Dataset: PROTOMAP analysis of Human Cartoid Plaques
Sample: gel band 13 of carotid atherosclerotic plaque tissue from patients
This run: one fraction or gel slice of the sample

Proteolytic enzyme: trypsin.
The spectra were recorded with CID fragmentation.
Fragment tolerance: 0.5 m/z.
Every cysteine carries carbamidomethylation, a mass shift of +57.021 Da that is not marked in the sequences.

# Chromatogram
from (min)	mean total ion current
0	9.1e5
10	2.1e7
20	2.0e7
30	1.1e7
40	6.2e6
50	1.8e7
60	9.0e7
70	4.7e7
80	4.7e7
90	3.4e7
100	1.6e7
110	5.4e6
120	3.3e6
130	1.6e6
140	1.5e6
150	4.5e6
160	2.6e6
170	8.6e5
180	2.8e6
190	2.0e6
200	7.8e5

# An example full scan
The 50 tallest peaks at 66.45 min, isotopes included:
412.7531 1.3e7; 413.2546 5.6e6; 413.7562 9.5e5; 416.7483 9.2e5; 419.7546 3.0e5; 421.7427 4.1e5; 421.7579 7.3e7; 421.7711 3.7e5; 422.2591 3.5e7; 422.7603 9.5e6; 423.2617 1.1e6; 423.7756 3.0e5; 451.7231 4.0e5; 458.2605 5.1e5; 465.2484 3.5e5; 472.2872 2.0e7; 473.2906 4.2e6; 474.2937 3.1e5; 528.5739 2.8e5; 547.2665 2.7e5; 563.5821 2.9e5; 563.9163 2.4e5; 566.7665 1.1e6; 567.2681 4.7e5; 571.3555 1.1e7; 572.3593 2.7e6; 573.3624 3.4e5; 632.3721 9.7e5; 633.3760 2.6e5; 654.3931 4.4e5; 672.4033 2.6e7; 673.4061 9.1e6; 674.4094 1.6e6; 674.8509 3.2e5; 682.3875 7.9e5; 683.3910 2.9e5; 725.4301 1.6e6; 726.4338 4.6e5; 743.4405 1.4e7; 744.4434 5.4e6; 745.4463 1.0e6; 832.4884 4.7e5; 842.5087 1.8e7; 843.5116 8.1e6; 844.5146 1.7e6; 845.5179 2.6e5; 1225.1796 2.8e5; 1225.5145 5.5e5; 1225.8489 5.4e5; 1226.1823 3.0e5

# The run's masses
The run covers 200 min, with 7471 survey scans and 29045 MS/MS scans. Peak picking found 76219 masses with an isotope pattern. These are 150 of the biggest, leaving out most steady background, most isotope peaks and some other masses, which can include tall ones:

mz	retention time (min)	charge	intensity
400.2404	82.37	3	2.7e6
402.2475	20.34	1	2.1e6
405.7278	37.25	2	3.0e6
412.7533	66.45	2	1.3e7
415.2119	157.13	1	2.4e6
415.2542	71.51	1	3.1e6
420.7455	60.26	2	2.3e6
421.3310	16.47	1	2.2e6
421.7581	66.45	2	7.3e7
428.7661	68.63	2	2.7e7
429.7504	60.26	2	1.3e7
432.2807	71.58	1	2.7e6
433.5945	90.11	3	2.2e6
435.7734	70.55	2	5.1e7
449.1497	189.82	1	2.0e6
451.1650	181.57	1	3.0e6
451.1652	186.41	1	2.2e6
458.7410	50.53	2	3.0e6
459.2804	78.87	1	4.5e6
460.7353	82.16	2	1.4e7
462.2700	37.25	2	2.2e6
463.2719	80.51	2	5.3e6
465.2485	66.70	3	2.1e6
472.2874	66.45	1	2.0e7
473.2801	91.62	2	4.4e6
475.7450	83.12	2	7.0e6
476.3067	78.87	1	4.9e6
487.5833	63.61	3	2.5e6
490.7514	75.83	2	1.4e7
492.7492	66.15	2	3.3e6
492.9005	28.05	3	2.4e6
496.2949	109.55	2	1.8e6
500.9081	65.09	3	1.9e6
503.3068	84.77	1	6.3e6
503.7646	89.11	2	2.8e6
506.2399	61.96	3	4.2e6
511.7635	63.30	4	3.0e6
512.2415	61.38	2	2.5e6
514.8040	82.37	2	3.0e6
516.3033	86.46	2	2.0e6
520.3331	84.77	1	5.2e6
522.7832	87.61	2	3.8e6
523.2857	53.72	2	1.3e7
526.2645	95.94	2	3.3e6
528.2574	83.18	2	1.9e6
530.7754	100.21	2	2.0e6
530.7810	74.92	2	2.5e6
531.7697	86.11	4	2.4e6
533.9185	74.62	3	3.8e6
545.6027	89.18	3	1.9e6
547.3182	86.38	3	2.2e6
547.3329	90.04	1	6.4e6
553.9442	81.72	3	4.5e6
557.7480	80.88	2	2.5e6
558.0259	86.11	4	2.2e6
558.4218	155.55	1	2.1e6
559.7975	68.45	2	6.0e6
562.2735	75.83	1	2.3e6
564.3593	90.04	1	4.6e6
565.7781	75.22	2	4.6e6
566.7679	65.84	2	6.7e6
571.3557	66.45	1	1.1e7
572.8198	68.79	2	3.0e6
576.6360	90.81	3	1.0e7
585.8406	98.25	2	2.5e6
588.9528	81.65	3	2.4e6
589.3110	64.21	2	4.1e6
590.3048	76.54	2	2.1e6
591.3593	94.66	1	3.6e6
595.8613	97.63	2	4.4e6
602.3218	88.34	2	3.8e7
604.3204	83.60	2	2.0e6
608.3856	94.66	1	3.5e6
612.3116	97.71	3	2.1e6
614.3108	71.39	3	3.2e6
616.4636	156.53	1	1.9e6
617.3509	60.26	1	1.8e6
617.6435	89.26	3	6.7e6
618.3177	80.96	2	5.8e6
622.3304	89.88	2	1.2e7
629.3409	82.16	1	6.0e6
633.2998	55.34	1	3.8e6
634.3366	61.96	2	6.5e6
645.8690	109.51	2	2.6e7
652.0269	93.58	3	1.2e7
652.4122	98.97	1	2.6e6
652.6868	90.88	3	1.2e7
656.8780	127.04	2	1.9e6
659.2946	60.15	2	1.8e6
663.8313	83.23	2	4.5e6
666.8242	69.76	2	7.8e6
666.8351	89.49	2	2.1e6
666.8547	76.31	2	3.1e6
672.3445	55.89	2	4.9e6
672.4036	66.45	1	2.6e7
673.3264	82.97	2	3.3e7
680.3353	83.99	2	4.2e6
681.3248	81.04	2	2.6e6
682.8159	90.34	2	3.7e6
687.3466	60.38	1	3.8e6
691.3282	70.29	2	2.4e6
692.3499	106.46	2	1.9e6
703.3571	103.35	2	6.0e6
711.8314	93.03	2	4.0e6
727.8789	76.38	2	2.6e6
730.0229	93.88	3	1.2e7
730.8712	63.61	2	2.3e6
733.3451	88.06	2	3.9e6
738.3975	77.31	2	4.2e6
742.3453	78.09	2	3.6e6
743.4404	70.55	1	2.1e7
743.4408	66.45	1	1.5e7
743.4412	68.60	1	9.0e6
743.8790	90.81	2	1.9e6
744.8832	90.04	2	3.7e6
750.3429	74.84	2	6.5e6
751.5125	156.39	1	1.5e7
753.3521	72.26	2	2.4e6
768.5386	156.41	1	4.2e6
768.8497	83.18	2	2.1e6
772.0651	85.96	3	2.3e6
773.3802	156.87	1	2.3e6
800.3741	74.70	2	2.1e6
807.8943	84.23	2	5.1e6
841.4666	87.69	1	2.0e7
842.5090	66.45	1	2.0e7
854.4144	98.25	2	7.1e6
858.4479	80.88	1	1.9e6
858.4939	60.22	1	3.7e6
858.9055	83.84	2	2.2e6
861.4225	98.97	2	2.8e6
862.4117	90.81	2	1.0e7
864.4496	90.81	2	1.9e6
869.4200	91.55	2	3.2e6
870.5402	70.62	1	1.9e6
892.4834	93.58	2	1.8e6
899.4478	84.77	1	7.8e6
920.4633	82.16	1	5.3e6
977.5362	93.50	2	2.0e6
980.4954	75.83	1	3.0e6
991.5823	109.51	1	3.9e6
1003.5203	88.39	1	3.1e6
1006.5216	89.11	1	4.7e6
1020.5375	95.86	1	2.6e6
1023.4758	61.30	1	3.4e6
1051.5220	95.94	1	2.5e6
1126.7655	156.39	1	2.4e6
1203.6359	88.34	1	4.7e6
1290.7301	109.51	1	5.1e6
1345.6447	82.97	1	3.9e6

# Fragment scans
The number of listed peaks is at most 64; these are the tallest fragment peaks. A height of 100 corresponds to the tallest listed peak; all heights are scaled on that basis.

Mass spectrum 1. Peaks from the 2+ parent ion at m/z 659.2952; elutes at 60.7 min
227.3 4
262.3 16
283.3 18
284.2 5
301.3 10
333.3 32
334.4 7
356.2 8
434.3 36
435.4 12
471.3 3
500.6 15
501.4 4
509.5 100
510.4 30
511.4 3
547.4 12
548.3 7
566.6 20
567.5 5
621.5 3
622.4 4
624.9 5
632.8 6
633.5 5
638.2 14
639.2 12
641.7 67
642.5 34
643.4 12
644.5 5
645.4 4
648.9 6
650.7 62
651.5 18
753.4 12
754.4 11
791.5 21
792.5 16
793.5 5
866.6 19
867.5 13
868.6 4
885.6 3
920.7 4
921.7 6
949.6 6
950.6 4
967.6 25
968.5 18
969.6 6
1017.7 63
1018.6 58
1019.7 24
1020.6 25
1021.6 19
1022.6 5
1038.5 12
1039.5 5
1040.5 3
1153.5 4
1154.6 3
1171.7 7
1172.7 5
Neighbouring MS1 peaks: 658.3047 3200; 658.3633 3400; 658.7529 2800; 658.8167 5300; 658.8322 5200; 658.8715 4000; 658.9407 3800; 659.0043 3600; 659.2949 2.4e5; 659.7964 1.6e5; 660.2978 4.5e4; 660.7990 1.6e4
Peak assignments: 262.3 y2+, 333.3 y3+, 434.3 y4+, 547.4 y5+, 791.5 y7+, 920.7 y8+, 1017.7 y9+, 509.5 y9++, 566.6 y10++, 301.3 b3+, 500.6 y9-H2O++, 283.3 b3-H2O+, 753.4 b7-H2O+, 967.6 b9-H2O+, 1038.5 b10-H2O+, 1153.5 b11-H2O+, 650.7 p-H2O++, 435.4 y4+ isotope, 968.5 b9-H2O+ isotope
Peptide: EGNPEEDLTADK
Probability correct: 99%

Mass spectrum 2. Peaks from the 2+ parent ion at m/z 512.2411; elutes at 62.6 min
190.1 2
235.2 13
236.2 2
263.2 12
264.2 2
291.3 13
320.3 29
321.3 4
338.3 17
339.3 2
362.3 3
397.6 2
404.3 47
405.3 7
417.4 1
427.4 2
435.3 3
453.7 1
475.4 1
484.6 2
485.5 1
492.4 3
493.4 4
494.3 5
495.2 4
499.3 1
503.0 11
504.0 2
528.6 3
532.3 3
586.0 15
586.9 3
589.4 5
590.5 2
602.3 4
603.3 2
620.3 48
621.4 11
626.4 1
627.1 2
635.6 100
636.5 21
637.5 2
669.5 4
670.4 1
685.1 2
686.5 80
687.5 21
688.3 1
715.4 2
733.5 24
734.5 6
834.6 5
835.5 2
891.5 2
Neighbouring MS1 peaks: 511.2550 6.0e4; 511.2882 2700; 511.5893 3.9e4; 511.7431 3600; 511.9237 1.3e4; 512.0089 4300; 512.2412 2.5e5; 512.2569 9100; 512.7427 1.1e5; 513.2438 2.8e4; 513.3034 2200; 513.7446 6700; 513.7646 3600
Peak assignments: 338.3 y2+, 435.3 y3+, 492.4 y4+, 834.6 y7+, 190.1 b1+, 532.3 b4+, 589.4 b5+, 686.5 b6+, 320.3 y2-H2O+, 669.5 b6-NH3+, 291.3 a2+, 590.5 b5+ isotope, 670.4 b6-NH3+ isotope, 687.5 b6+ isotope, 835.5 y7+ isotope
Peptide: (ac)-M(ox)EGRGPYR
Probability correct: 80%
Alternative assignments: none of these, probability 20%

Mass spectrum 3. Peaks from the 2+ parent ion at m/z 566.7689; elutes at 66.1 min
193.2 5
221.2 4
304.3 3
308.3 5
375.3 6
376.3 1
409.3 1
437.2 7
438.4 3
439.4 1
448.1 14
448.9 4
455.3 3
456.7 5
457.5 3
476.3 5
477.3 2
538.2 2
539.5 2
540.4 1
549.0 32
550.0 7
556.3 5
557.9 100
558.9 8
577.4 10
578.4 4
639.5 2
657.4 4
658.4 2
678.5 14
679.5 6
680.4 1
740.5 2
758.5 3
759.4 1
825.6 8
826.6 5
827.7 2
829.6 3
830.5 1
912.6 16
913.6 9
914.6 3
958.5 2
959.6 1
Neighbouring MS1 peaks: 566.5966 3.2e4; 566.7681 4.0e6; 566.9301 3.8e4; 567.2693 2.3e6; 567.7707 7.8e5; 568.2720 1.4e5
Peak assignments: 304.3 y2+, 375.3 y3+, 476.3 y4+, 577.4 y5+, 678.5 y6+, 825.6 y7+, 912.6 y8+, 456.7 y8++, 221.2 b2+, 308.3 b3+, 455.3 b4+, 556.3 b5+, 657.4 b6+, 758.5 b7+, 829.6 b8+, 958.5 b9+, 448.1 y8-H2O++, 437.2 b4-H2O+, 193.2 a2+, 557.9 p-H2O++, 376.3 y3+ isotope, 438.4 b4-H2O+ isotope, 477.3 y4+ isotope, 578.4 y5+ isotope, 658.4 b6+ isotope, 679.5 y6+ isotope, 759.4 b7+ isotope, 826.6 y7+ isotope, 830.5 b8+ isotope, 913.6 y8+ isotope, 959.6 b9+ isotope
Peptide: GYSFTTTAER
Probability correct: 99%

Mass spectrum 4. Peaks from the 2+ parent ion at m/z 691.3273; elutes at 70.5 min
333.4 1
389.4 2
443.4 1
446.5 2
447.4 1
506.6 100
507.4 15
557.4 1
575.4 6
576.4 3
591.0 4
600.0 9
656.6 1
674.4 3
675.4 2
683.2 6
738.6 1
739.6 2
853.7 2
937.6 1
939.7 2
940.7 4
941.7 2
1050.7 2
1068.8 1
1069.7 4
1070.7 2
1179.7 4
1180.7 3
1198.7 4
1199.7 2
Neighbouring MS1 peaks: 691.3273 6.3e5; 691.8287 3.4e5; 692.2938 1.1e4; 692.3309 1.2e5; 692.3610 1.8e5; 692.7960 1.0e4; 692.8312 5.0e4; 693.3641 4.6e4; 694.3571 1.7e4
Peak assignments: 333.4 y3+, 446.5 y4+, 575.4 y5+, 1050.7 y9-H2O+, 1179.7 y10-H2O+, 576.4 y5+ isotope
Peptide: ALEESNYELEGK
Probability correct: 90%

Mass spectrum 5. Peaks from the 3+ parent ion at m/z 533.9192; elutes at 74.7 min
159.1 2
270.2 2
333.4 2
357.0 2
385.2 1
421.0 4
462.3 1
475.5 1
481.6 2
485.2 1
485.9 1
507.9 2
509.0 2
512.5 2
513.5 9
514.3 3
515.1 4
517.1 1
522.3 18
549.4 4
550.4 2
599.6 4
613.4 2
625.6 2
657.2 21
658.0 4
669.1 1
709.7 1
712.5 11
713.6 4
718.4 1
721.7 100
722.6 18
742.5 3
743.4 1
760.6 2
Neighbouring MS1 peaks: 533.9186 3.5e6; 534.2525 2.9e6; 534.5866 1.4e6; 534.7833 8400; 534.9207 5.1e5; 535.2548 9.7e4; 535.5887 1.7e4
Peak assignments: 549.4 y5+, 712.5 y6+, 421.0 y7++, 599.6 y10++, 657.2 y11++, 721.7 y12++, 515.1 y13+++, 742.5 b7-H2O+, 550.4 y5+ isotope, 713.6 y6+ isotope, 743.4 b7-H2O+ isotope
Peptide: GTEDEVEKYSESVK
Probability correct: 99%

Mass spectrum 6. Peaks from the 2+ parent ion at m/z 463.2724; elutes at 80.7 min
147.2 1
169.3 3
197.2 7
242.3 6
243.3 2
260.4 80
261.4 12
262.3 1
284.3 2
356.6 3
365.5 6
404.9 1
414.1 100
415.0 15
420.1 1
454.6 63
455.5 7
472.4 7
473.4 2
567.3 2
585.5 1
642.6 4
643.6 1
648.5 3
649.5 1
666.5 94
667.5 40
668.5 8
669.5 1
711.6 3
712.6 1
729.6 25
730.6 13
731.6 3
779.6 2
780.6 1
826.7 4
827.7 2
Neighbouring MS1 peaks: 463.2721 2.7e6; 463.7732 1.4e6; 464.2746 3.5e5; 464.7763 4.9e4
Peak assignments: 260.4 y2+, 472.4 y4+, 642.6 y6+, 729.6 y7+, 365.5 y7++, 826.7 y8+, 414.1 y8++, 197.2 b2+, 284.3 b3+, 666.5 b7+, 779.6 b8+, 242.3 y2-H2O+, 711.6 y7-H2O+, 648.5 b7-H2O+, 169.3 a2+, 454.6 p-H2O++, 473.4 y4+ isotope, 643.6 y6+ isotope, 649.5 b7-H2O+ isotope, 667.5 b7+ isotope, 730.6 y7+ isotope, 780.6 b8+ isotope, 827.7 y8+ isotope
Peptide: VPSGLPDLK
Probability correct: 99%

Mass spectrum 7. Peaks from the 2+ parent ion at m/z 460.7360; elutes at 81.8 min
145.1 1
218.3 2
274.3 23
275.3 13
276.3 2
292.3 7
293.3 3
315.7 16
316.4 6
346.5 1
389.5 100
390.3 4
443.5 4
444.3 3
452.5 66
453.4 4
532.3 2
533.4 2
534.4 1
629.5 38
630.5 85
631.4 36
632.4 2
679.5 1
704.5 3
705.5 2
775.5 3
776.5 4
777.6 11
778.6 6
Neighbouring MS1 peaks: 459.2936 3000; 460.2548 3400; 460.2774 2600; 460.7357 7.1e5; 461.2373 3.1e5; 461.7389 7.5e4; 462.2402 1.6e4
Peak assignments: 218.3 y2+, 532.3 y4+, 629.5 y5+, 776.5 y6+, 292.3 b3+, 274.3 b3-H2O+
Peptide: GSFPWQAK
Probability correct: 99%

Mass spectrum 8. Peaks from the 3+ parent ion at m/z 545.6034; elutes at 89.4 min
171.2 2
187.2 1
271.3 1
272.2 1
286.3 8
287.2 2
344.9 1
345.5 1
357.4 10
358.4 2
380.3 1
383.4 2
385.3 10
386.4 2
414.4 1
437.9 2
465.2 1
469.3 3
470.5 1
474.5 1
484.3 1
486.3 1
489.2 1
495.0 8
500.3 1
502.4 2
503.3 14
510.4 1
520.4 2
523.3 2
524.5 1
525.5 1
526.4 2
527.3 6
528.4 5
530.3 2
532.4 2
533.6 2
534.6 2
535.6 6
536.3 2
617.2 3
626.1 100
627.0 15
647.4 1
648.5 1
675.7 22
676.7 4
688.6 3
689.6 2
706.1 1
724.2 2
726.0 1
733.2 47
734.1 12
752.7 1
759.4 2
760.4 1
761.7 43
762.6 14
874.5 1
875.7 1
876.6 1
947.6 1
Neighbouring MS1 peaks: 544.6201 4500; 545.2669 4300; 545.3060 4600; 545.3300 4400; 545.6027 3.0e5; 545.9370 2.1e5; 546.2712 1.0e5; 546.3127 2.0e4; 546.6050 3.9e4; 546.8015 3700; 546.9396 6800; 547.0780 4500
Peak assignments: 383.4 y3+, 688.6 y6+, 437.9 y8++, 495.0 y9++, 626.1 y11++, 675.7 y12++, 733.2 y13++, 761.7 y14++, 286.3 b3+, 385.3 b4+, 535.6 y10-H2O++, 617.2 y11-H2O++, 724.2 y13-H2O++, 357.4 a4+ or y10-H2O+++, 386.4 b4+ isotope, 689.6 y6+ isotope
Peptide: LGDVYVNDAFGTAHR
Probability correct: 99%

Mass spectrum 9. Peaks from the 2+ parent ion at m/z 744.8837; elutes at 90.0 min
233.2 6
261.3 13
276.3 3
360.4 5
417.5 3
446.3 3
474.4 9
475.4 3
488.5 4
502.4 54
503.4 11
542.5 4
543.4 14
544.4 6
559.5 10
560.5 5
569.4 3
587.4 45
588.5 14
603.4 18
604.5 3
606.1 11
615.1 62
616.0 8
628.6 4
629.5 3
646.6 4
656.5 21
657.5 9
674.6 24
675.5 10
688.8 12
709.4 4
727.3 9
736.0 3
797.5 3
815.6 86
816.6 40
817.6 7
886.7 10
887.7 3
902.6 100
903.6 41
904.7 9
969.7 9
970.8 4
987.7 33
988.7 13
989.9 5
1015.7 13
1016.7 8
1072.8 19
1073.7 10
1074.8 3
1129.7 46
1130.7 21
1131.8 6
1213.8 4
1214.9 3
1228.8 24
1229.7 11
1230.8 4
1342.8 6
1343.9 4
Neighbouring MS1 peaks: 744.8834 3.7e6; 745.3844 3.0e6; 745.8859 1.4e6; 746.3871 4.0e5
Peak assignments: 276.3 y2+, 502.4 y4+, 603.4 y5+, 815.6 y7+, 902.6 y8+, 1015.7 y9+, 1072.8 y10+, 1129.7 y11+, 1228.8 y12+, 615.1 y12++, 688.8 y13++, 261.3 b2+, 360.4 b3+, 417.5 b4+, 474.4 b5+, 587.4 b6+, 674.6 b7+, 886.7 b9+, 987.7 b10+, 1213.8 b12+, 1342.8 b13+, 797.5 y7-H2O+, 606.1 y12-H2O++, 569.4 b6-H2O+, 656.5 b7-H2O+, 969.7 b10-H2O+, 233.2 a2+, 446.3 a5+, 559.5 a6+, 646.6 a7+, 736.0 p-H2O++, 475.4 b5+ isotope, 503.4 y4+ isotope, 588.5 b6+ isotope, 604.5 y5+ isotope, 657.5 b7-H2O+ isotope, 675.5 b7+ isotope, 816.6 y7+ isotope, 887.7 b9+ isotope, 903.6 y8+ isotope, 970.8 b10-H2O+ isotope, 988.7 b10+ isotope, 1016.7 y9+ isotope, 1073.7 y10+ isotope, 1130.7 y11+ isotope, 1214.9 b12+ isotope, 1229.7 y12+ isotope, 1343.9 b13+ isotope
Peptide: IFVGGLSPDTPEEK
Probability correct: 99%

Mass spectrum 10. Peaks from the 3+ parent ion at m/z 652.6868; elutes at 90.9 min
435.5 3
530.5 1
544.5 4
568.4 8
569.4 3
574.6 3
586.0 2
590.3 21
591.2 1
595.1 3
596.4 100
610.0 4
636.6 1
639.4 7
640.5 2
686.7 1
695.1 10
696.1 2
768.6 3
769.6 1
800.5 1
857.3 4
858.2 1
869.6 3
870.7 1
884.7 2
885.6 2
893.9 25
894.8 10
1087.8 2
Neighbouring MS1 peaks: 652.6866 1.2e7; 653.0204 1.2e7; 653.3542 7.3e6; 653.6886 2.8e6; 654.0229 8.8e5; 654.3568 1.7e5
Peak assignments: 568.4 y5+, 639.4 y6+, 768.6 y7+, 869.6 y8+, 435.5 y8++, 893.9 y16++, 596.4 y16+++, 1087.8 b10+, 544.5 b10++, 595.1 b11++, 695.1 b13++, 857.3 b16++, 884.7 y16-H2O++, 586.0 b11-H2O++, 569.4 y5+ isotope, 640.5 y6+ isotope, 769.6 y7+ isotope, 870.7 y8+ isotope
Peptide: VAPEEHPTLLTEAPLNPK
Probability correct: 90%

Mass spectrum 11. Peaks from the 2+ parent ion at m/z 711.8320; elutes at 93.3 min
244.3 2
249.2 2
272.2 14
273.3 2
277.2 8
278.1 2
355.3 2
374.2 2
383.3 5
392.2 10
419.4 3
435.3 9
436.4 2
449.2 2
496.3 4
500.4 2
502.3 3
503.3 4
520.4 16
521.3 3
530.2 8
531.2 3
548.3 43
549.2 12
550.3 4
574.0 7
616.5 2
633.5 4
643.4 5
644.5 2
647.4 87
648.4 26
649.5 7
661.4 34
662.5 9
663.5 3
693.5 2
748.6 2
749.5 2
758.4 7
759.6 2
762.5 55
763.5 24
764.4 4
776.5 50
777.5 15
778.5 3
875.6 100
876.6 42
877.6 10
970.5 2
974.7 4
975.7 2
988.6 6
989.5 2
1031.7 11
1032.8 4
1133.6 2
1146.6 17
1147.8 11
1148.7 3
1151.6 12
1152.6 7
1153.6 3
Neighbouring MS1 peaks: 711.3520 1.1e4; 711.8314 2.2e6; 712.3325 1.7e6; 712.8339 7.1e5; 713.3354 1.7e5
Peak assignments: 272.2 y2+, 435.3 y3+, 550.3 y4+, 647.4 y5+, 762.5 y6+, 875.6 y7+, 974.7 y8+, 1031.7 y9+, 1146.6 y10+, 574.0 y10++, 277.2 b2+, 392.2 b3+, 449.2 b4+, 548.3 b5+, 661.4 b6+, 776.5 b7+, 988.6 b9+, 1151.6 b10+, 374.2 b3-H2O+, 530.2 b5-H2O+, 643.4 b6-H2O+, 758.4 b7-H2O+, 970.5 b9-H2O+, 1133.6 b10-H2O+, 249.2 a2+, 520.4 a5+, 633.5 a6+, 436.4 y3+ isotope, 531.2 b5-H2O+ isotope, 549.2 b5+ isotope, 644.5 b6-H2O+ isotope, 648.4 y5+ isotope, 662.5 b6+ isotope, 759.6 b7-H2O+ isotope, 763.5 y6+ isotope, 777.5 b7+ isotope, 876.6 y7+ isotope, 975.7 y8+ isotope, 989.5 b9+ isotope, 1032.8 y9+ isotope, 1147.8 y10+ isotope, 1152.6 b10+ isotope
Peptide: FEDGVLDPDYPR
Probability correct: 99%

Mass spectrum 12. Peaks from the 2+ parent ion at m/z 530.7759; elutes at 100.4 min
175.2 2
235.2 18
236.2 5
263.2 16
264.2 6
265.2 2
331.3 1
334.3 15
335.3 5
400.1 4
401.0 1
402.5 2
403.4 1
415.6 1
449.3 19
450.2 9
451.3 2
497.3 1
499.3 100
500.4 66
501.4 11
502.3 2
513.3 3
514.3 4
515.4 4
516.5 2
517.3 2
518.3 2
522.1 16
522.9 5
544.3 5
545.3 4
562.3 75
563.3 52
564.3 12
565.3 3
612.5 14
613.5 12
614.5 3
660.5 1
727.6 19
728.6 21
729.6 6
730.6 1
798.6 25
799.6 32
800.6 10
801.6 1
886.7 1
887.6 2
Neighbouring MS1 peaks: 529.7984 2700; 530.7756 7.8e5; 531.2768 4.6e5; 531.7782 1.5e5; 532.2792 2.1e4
Peak assignments: 175.2 y1+, 499.3 y4+, 612.5 y5+, 727.6 y6+, 798.6 y7+, 263.2 b2+, 334.3 b3+, 449.3 b4+, 562.3 b5+, 544.3 b5-H2O+, 235.2 a2+, 522.1 p-H2O++
Peptide: DFADIPNLR
Probability correct: 99%

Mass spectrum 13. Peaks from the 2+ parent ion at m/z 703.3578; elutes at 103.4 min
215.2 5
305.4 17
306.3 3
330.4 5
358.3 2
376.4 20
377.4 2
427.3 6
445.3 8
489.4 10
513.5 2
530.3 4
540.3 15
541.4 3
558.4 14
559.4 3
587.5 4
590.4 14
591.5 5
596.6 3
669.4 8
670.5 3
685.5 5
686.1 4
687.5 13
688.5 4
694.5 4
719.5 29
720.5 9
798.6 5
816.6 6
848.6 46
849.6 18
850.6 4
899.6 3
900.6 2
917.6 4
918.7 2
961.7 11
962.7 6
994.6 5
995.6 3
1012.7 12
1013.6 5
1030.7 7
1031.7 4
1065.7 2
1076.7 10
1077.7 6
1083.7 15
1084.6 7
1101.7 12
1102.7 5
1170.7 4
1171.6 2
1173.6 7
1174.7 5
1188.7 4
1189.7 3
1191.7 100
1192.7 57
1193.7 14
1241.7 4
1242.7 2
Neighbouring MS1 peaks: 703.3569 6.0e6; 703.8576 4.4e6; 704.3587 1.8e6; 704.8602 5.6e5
Peak assignments: 305.4 y3+, 376.4 y4+, 489.4 y5+, 590.4 y6+, 719.5 y7+, 848.6 y8+, 961.7 y9+, 1076.7 y10+, 1191.7 y11+, 596.6 y11++, 215.2 b2+, 330.4 b3+, 445.3 b4+, 558.4 b5+, 687.5 b6+, 816.6 b7+, 917.6 b8+, 1030.7 b9+, 1101.7 b10+, 1188.7 b11+, 358.3 y4-H2O+, 1173.6 y11-H2O+, 427.3 b4-H2O+, 540.3 b5-H2O+, 669.4 b6-H2O+, 798.6 b7-H2O+, 899.6 b8-H2O+, 1012.7 b9-H2O+, 1083.7 b10-H2O+, 1170.7 b11-H2O+, 1241.7 b12-H2O+, 694.5 p-H2O++, 377.4 y4+ isotope, 559.4 b5+ isotope, 591.5 y6+ isotope, 670.5 b6-H2O+ isotope, 688.5 b6+ isotope, 720.5 y7+ isotope, 849.6 y8+ isotope, 900.6 b8-H2O+ isotope, 918.7 b8+ isotope, 962.7 y9+ isotope, 1013.6 b9-H2O+ isotope, 1031.7 b9+ isotope, 1077.7 y10+ isotope, 1084.6 b10-H2O+ isotope, 1102.7 b10+ isotope, 1171.6 b11-H2O+ isotope, 1189.7 b11+ isotope, 1192.7 y11+ isotope, 1242.7 b12-H2O+ isotope
Peptide: TIDDLEETLASAK
Probability correct: 99%

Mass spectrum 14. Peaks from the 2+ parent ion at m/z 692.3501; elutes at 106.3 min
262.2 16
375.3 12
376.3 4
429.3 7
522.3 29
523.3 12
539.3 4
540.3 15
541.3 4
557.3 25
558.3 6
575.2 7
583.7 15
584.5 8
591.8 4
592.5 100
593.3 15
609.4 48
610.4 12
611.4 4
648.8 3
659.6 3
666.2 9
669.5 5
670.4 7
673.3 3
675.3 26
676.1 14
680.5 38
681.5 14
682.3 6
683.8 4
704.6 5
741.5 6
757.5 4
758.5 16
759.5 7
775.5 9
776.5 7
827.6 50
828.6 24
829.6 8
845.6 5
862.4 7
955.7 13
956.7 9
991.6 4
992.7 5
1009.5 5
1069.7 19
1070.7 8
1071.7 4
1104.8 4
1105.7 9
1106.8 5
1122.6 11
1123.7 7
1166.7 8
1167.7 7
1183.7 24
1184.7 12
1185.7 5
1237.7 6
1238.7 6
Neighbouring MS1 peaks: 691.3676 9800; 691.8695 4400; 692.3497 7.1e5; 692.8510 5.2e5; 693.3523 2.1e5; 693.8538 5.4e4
Peak assignments: 262.2 y2+, 375.3 y3+, 522.3 y4+, 609.4 y5+, 680.5 y6+, 827.6 y7+, 955.7 y8+, 1069.7 y9+, 1183.7 y10+, 592.5 y10++, 429.3 b4+, 557.3 b5+, 704.6 b6+, 775.5 b7+, 862.4 b8+, 1009.5 b9+, 1122.6 b10+, 1237.7 b11+, 1166.7 y10-NH3+, 539.3 b5-H2O+, 540.3 b5-NH3+, 757.5 b7-H2O+, 758.5 b7-NH3+, 845.6 b8-NH3+, 991.6 b9-H2O+, 992.7 b9-NH3+, 1104.8 b10-H2O+, 1105.7 b10-NH3+, 376.3 y3+ isotope, 523.3 y4+ isotope, 541.3 b5-NH3+ isotope, 558.3 b5+ isotope, 610.4 y5+ isotope, 681.5 y6+ isotope, 759.5 b7-NH3+ isotope, 828.6 y7+ isotope, 956.7 y8+ isotope, 1070.7 y9+ isotope, 1106.8 b10-NH3+ isotope, 1123.7 b10+ isotope, 1167.7 y10-NH3+ isotope, 1184.7 y10+ isotope, 1238.7 b11+ isotope
Peptide: SLNNQFASFIDK
Probability correct: 99%

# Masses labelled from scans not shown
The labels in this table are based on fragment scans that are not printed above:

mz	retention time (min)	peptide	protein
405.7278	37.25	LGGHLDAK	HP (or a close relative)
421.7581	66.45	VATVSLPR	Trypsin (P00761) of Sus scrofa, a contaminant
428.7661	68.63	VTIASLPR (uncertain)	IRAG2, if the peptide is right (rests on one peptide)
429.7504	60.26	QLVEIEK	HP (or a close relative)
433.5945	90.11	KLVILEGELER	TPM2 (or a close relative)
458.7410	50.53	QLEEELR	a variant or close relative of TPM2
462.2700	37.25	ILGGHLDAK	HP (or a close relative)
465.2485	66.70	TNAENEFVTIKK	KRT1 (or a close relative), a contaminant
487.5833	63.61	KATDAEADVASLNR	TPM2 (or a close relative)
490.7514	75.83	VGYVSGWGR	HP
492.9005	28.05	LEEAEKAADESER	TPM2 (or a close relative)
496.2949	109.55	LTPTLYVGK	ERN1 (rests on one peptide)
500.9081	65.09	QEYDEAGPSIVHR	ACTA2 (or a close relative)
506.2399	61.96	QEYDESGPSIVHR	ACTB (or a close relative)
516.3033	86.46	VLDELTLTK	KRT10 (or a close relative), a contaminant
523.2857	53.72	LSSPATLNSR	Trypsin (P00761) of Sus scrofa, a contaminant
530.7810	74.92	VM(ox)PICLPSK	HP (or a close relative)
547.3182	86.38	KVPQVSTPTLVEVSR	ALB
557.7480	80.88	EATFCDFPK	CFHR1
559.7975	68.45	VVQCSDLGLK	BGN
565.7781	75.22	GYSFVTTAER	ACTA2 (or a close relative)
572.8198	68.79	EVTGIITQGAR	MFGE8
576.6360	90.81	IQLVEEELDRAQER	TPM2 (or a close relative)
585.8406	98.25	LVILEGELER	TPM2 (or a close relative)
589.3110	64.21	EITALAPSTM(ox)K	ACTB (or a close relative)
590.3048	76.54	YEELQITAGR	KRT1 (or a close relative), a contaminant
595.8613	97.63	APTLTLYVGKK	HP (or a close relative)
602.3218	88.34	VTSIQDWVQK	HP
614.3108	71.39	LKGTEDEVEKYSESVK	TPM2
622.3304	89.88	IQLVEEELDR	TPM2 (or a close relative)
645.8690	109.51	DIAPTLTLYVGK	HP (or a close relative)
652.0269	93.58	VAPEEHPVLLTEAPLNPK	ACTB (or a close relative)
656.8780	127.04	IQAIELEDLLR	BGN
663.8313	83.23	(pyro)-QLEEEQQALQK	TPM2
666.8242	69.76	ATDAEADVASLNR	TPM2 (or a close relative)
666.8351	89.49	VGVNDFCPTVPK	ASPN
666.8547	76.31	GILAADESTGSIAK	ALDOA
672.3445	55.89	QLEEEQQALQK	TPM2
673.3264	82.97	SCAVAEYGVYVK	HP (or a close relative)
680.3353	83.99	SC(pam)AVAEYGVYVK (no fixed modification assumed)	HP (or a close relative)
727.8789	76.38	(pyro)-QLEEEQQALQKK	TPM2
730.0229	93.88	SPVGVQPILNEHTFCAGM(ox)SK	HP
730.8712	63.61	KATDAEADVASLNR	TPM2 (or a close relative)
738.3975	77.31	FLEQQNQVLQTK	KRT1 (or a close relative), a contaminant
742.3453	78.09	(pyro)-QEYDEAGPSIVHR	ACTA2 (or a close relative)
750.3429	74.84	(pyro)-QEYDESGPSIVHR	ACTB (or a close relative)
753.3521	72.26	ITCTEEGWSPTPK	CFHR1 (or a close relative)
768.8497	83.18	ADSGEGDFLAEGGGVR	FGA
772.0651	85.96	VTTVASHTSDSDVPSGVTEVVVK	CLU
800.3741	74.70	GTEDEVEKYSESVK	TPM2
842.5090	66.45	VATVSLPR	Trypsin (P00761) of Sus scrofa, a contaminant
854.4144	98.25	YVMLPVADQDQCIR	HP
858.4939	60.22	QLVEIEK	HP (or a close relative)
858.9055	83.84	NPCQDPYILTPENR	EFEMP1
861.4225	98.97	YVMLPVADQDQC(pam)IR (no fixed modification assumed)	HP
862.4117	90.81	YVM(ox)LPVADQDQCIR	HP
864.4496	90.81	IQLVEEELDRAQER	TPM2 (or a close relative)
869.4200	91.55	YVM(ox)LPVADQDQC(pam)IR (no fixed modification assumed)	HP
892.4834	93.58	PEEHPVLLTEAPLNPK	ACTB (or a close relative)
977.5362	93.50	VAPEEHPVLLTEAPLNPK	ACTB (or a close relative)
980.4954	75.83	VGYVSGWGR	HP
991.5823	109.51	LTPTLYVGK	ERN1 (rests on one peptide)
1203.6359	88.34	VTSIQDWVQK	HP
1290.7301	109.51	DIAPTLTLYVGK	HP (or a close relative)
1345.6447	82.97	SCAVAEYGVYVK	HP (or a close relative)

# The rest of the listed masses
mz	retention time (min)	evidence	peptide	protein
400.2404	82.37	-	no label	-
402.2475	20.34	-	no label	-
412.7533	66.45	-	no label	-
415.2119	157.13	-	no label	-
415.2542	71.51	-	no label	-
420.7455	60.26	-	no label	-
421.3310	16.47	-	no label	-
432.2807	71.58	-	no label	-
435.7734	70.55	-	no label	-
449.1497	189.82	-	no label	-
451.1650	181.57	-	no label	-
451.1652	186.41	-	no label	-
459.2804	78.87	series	likely a PEG-type polymer or detergent, in a series 44.026 Da apart in neutral mass	-
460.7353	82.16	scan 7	GSFPWQAK	HP (or a close relative)
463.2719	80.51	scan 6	VPSGLPDLK	BGN
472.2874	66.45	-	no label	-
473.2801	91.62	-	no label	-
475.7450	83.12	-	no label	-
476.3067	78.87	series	likely a PEG-type polymer or detergent, in a series 44.026 Da apart in neutral mass	-
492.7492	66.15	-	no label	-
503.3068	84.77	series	likely a PEG-type polymer or detergent, in a series 44.026 Da apart in neutral mass	-
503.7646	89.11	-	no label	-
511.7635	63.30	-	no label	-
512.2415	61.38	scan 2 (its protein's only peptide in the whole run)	(ac)-M(ox)EGRGPYR (uncertain)	TNIP1, if the peptide is right (rests on one peptide)
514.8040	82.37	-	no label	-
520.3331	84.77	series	likely a PEG-type polymer or detergent, in a series 44.026 Da apart in neutral mass	-
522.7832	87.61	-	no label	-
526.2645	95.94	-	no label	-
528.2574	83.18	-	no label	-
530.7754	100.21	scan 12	DFADIPNLR	OGN
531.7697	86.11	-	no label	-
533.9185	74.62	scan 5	GTEDEVEKYSESVK	TPM2
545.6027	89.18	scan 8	LGDVYVNDAFGTAHR	PGK1 (or a close relative)
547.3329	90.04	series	likely a PEG-type polymer or detergent, in a series 44.026 Da apart in neutral mass	-
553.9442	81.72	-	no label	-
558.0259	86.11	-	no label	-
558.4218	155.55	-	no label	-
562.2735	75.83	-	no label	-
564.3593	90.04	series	likely a PEG-type polymer or detergent, in a series 44.026 Da apart in neutral mass	-
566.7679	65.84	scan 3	GYSFTTTAER	ACTB (or a close relative)
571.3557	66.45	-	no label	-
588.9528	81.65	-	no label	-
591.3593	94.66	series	likely a PEG-type polymer or detergent, in a series 44.026 Da apart in neutral mass	-
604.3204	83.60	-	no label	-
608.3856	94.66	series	likely a PEG-type polymer or detergent, in a series 44.026 Da apart in neutral mass	-
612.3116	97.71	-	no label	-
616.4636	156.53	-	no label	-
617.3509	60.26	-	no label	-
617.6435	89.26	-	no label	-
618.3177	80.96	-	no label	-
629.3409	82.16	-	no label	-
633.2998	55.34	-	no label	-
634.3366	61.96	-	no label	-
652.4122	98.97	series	likely a PEG-type polymer or detergent, in a series 44.026 Da apart in neutral mass	-
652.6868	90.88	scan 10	VAPEEHPTLLTEAPLNPK	ACTA2 (or a close relative)
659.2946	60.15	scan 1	EGNPEEDLTADK	CAPG
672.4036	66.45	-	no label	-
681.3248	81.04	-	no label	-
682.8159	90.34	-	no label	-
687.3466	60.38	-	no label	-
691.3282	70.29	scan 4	ALEESNYELEGK	KRT10 (or a close relative), a contaminant
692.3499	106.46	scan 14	SLNNQFASFIDK	KRT1 (or a close relative), a contaminant
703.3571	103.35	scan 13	TIDDLEETLASAK	TPM2 (or a close relative)
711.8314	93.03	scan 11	FEDGVLDPDYPR	VTN
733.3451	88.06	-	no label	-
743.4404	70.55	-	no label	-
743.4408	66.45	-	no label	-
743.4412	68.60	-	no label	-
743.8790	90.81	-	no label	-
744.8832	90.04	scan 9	IFVGGLSPDTPEEK	HNRNPD
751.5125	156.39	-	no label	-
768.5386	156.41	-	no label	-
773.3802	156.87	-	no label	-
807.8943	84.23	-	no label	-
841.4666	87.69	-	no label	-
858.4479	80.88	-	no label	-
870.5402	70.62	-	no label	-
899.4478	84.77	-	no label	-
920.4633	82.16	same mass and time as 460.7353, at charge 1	GSFPWQAK	HP (or a close relative)
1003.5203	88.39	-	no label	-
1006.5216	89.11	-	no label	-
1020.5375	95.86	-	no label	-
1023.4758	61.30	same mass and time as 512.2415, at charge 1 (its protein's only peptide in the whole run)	(ac)-M(ox)EGRGPYR (uncertain)	TNIP1, if the peptide is right (rests on one peptide)
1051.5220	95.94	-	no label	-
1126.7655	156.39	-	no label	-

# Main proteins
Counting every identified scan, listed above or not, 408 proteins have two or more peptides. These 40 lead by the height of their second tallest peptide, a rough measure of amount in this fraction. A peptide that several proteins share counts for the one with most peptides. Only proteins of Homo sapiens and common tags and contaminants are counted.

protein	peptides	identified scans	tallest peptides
Haptoglobin (HP, P00738)	50	440	3.8e7 3.3e7 2.6e7
Trypsin (P00761, Sus scrofa), a common contaminant	21	109	7.3e7 1.3e7 8.3e5
Tropomyosin beta chain (TPM2, P07951)	46	388	1.2e7 1.0e7 7.8e6
Actin, cytoplasmic 1 (ACTB, P60709)	28	280	1.2e7 6.7e6 6.5e6
Biglycan (BGN, P21810)	21	76	6.0e6 5.3e6 1.9e6
Actin, aortic smooth muscle (ACTA2, P62736)	10	43	1.2e7 4.6e6 3.6e6
Vitronectin (VTN, P04004)	14	58	4.0e6 3.7e6 7.3e5
Complement factor H-related protein 1 (CFHR1, Q03591)	13	128	3.2e6 2.5e6 2.4e6
Albumin (ALB, P02768)	45	451	3.7e6 2.2e6 1.6e6
Keratin, type II cytoskeletal 1 (KRT1, P04264), a common contaminant	32	317	4.2e6 2.1e6 2.1e6
Keratin, type I cytoskeletal 10 (KRT10, P13645), a common contaminant	28	152	2.4e6 2.0e6 1.3e6
Phosphoglycerate kinase 1 (PGK1, P00558)	20	106	1.9e6 1.7e6 1.3e6
Macrophage-capping protein (CAPG, P40121)	8	68	1.8e6 1.7e6 1.3e6
Lactadherin (MFGE8, Q08431)	20	67	3.0e6 1.7e6 1.5e6
Mimecan (OGN, P20774)	10	33	2.0e6 1.7e6 9.2e5
Fibrinogen alpha chain (FGA, P02671)	23	133	2.1e6 1.6e6 1.3e6
EGF-containing fibulin-like extracellular matrix protein 1 (EFEMP1, Q12805)	18	110	2.2e6 1.6e6 1.0e6
Clusterin (CLU, P10909)	19	59	2.3e6 1.6e6 1.1e6
All-trans-retinol dehydrogenase [NAD(+)] ADH1B (ADH1B, P00325)	17	83	1.8e6 1.5e6 1.4e6
Immunoglobulin gamma-1 heavy chain (P0DOX5)	9	39	1.5e6 1.5e6 7.3e5
Heterogeneous nuclear ribonucleoprotein D0 (HNRNPD, Q14103)	8	19	3.7e6 1.3e6 3.0e5
Acetyl-CoA acetyltransferase, mitochondrial (ACAT1, P24752)	18	61	1.5e6 1.2e6 8.5e5
Fructose-bisphosphate aldolase A (ALDOA, P04075)	24	117	3.1e6 1.1e6 9.7e5
Zinc-alpha-2-glycoprotein (AZGP1, P25311)	16	55	1.3e6 1.1e6 6.4e5
Asporin (ASPN, Q9BXN1)	13	37	2.1e6 1.1e6 5.4e5
Caldesmon (CALD1, Q05682)	14	33	1.2e6 8.4e5 4.5e5
Vimentin (VIM, P08670)	26	59	1.0e6 8.3e5 7.7e5
Lumican (LUM, P51884)	8	45	1.1e6 7.9e5 4.8e5
Periostin (POSTN, Q15063)	25	91	1.5e6 7.6e5 6.2e5
Isoform 2 of Tropomyosin beta chain (TPM2, P07951-2) (or a close relative)	4	40	6.0e6 7.6e5 7.1e4
Collagen alpha-3(VI) chain (COL6A3, P12111)	44	107	7.9e5 7.1e5 5.8e5
Small ribosomal subunit protein uS2B (RPSA2, A0A8I5KQE6) (or a close relative)	8	25	7.9e5 7.0e5 6.6e5
Keratin, type I cytoskeletal 9 (KRT9, P35527), a common contaminant	19	52	9.7e5 5.7e5 4.0e5
Alpha-1-acid glycoprotein 1 (ORM1, P02763)	6	14	6.9e5 5.6e5 3.3e5
Septin-2 (SEPTIN2, Q15019)	6	20	6.8e5 5.4e5 4.0e5
Isoform 6 of Tropomyosin alpha-1 chain (TPM1, P09493-6)	6	68	1.5e6 5.3e5 4.6e5
Caveolae-associated protein 1 (CAVIN1, Q6NZI2)	10	42	6.0e5 5.0e5 4.0e5
Erlin-2 (ERLIN2, O94905)	10	21	7.1e5 4.9e5 3.2e5
Poly(rC)-binding protein 1 (PCBP1, Q15365)	10	54	1.1e6 4.7e5 2.9e5
Immunoglobulin heavy constant alpha 1 (IGHA1, P01876)	6	48	4.8e5 4.7e5 1.9e5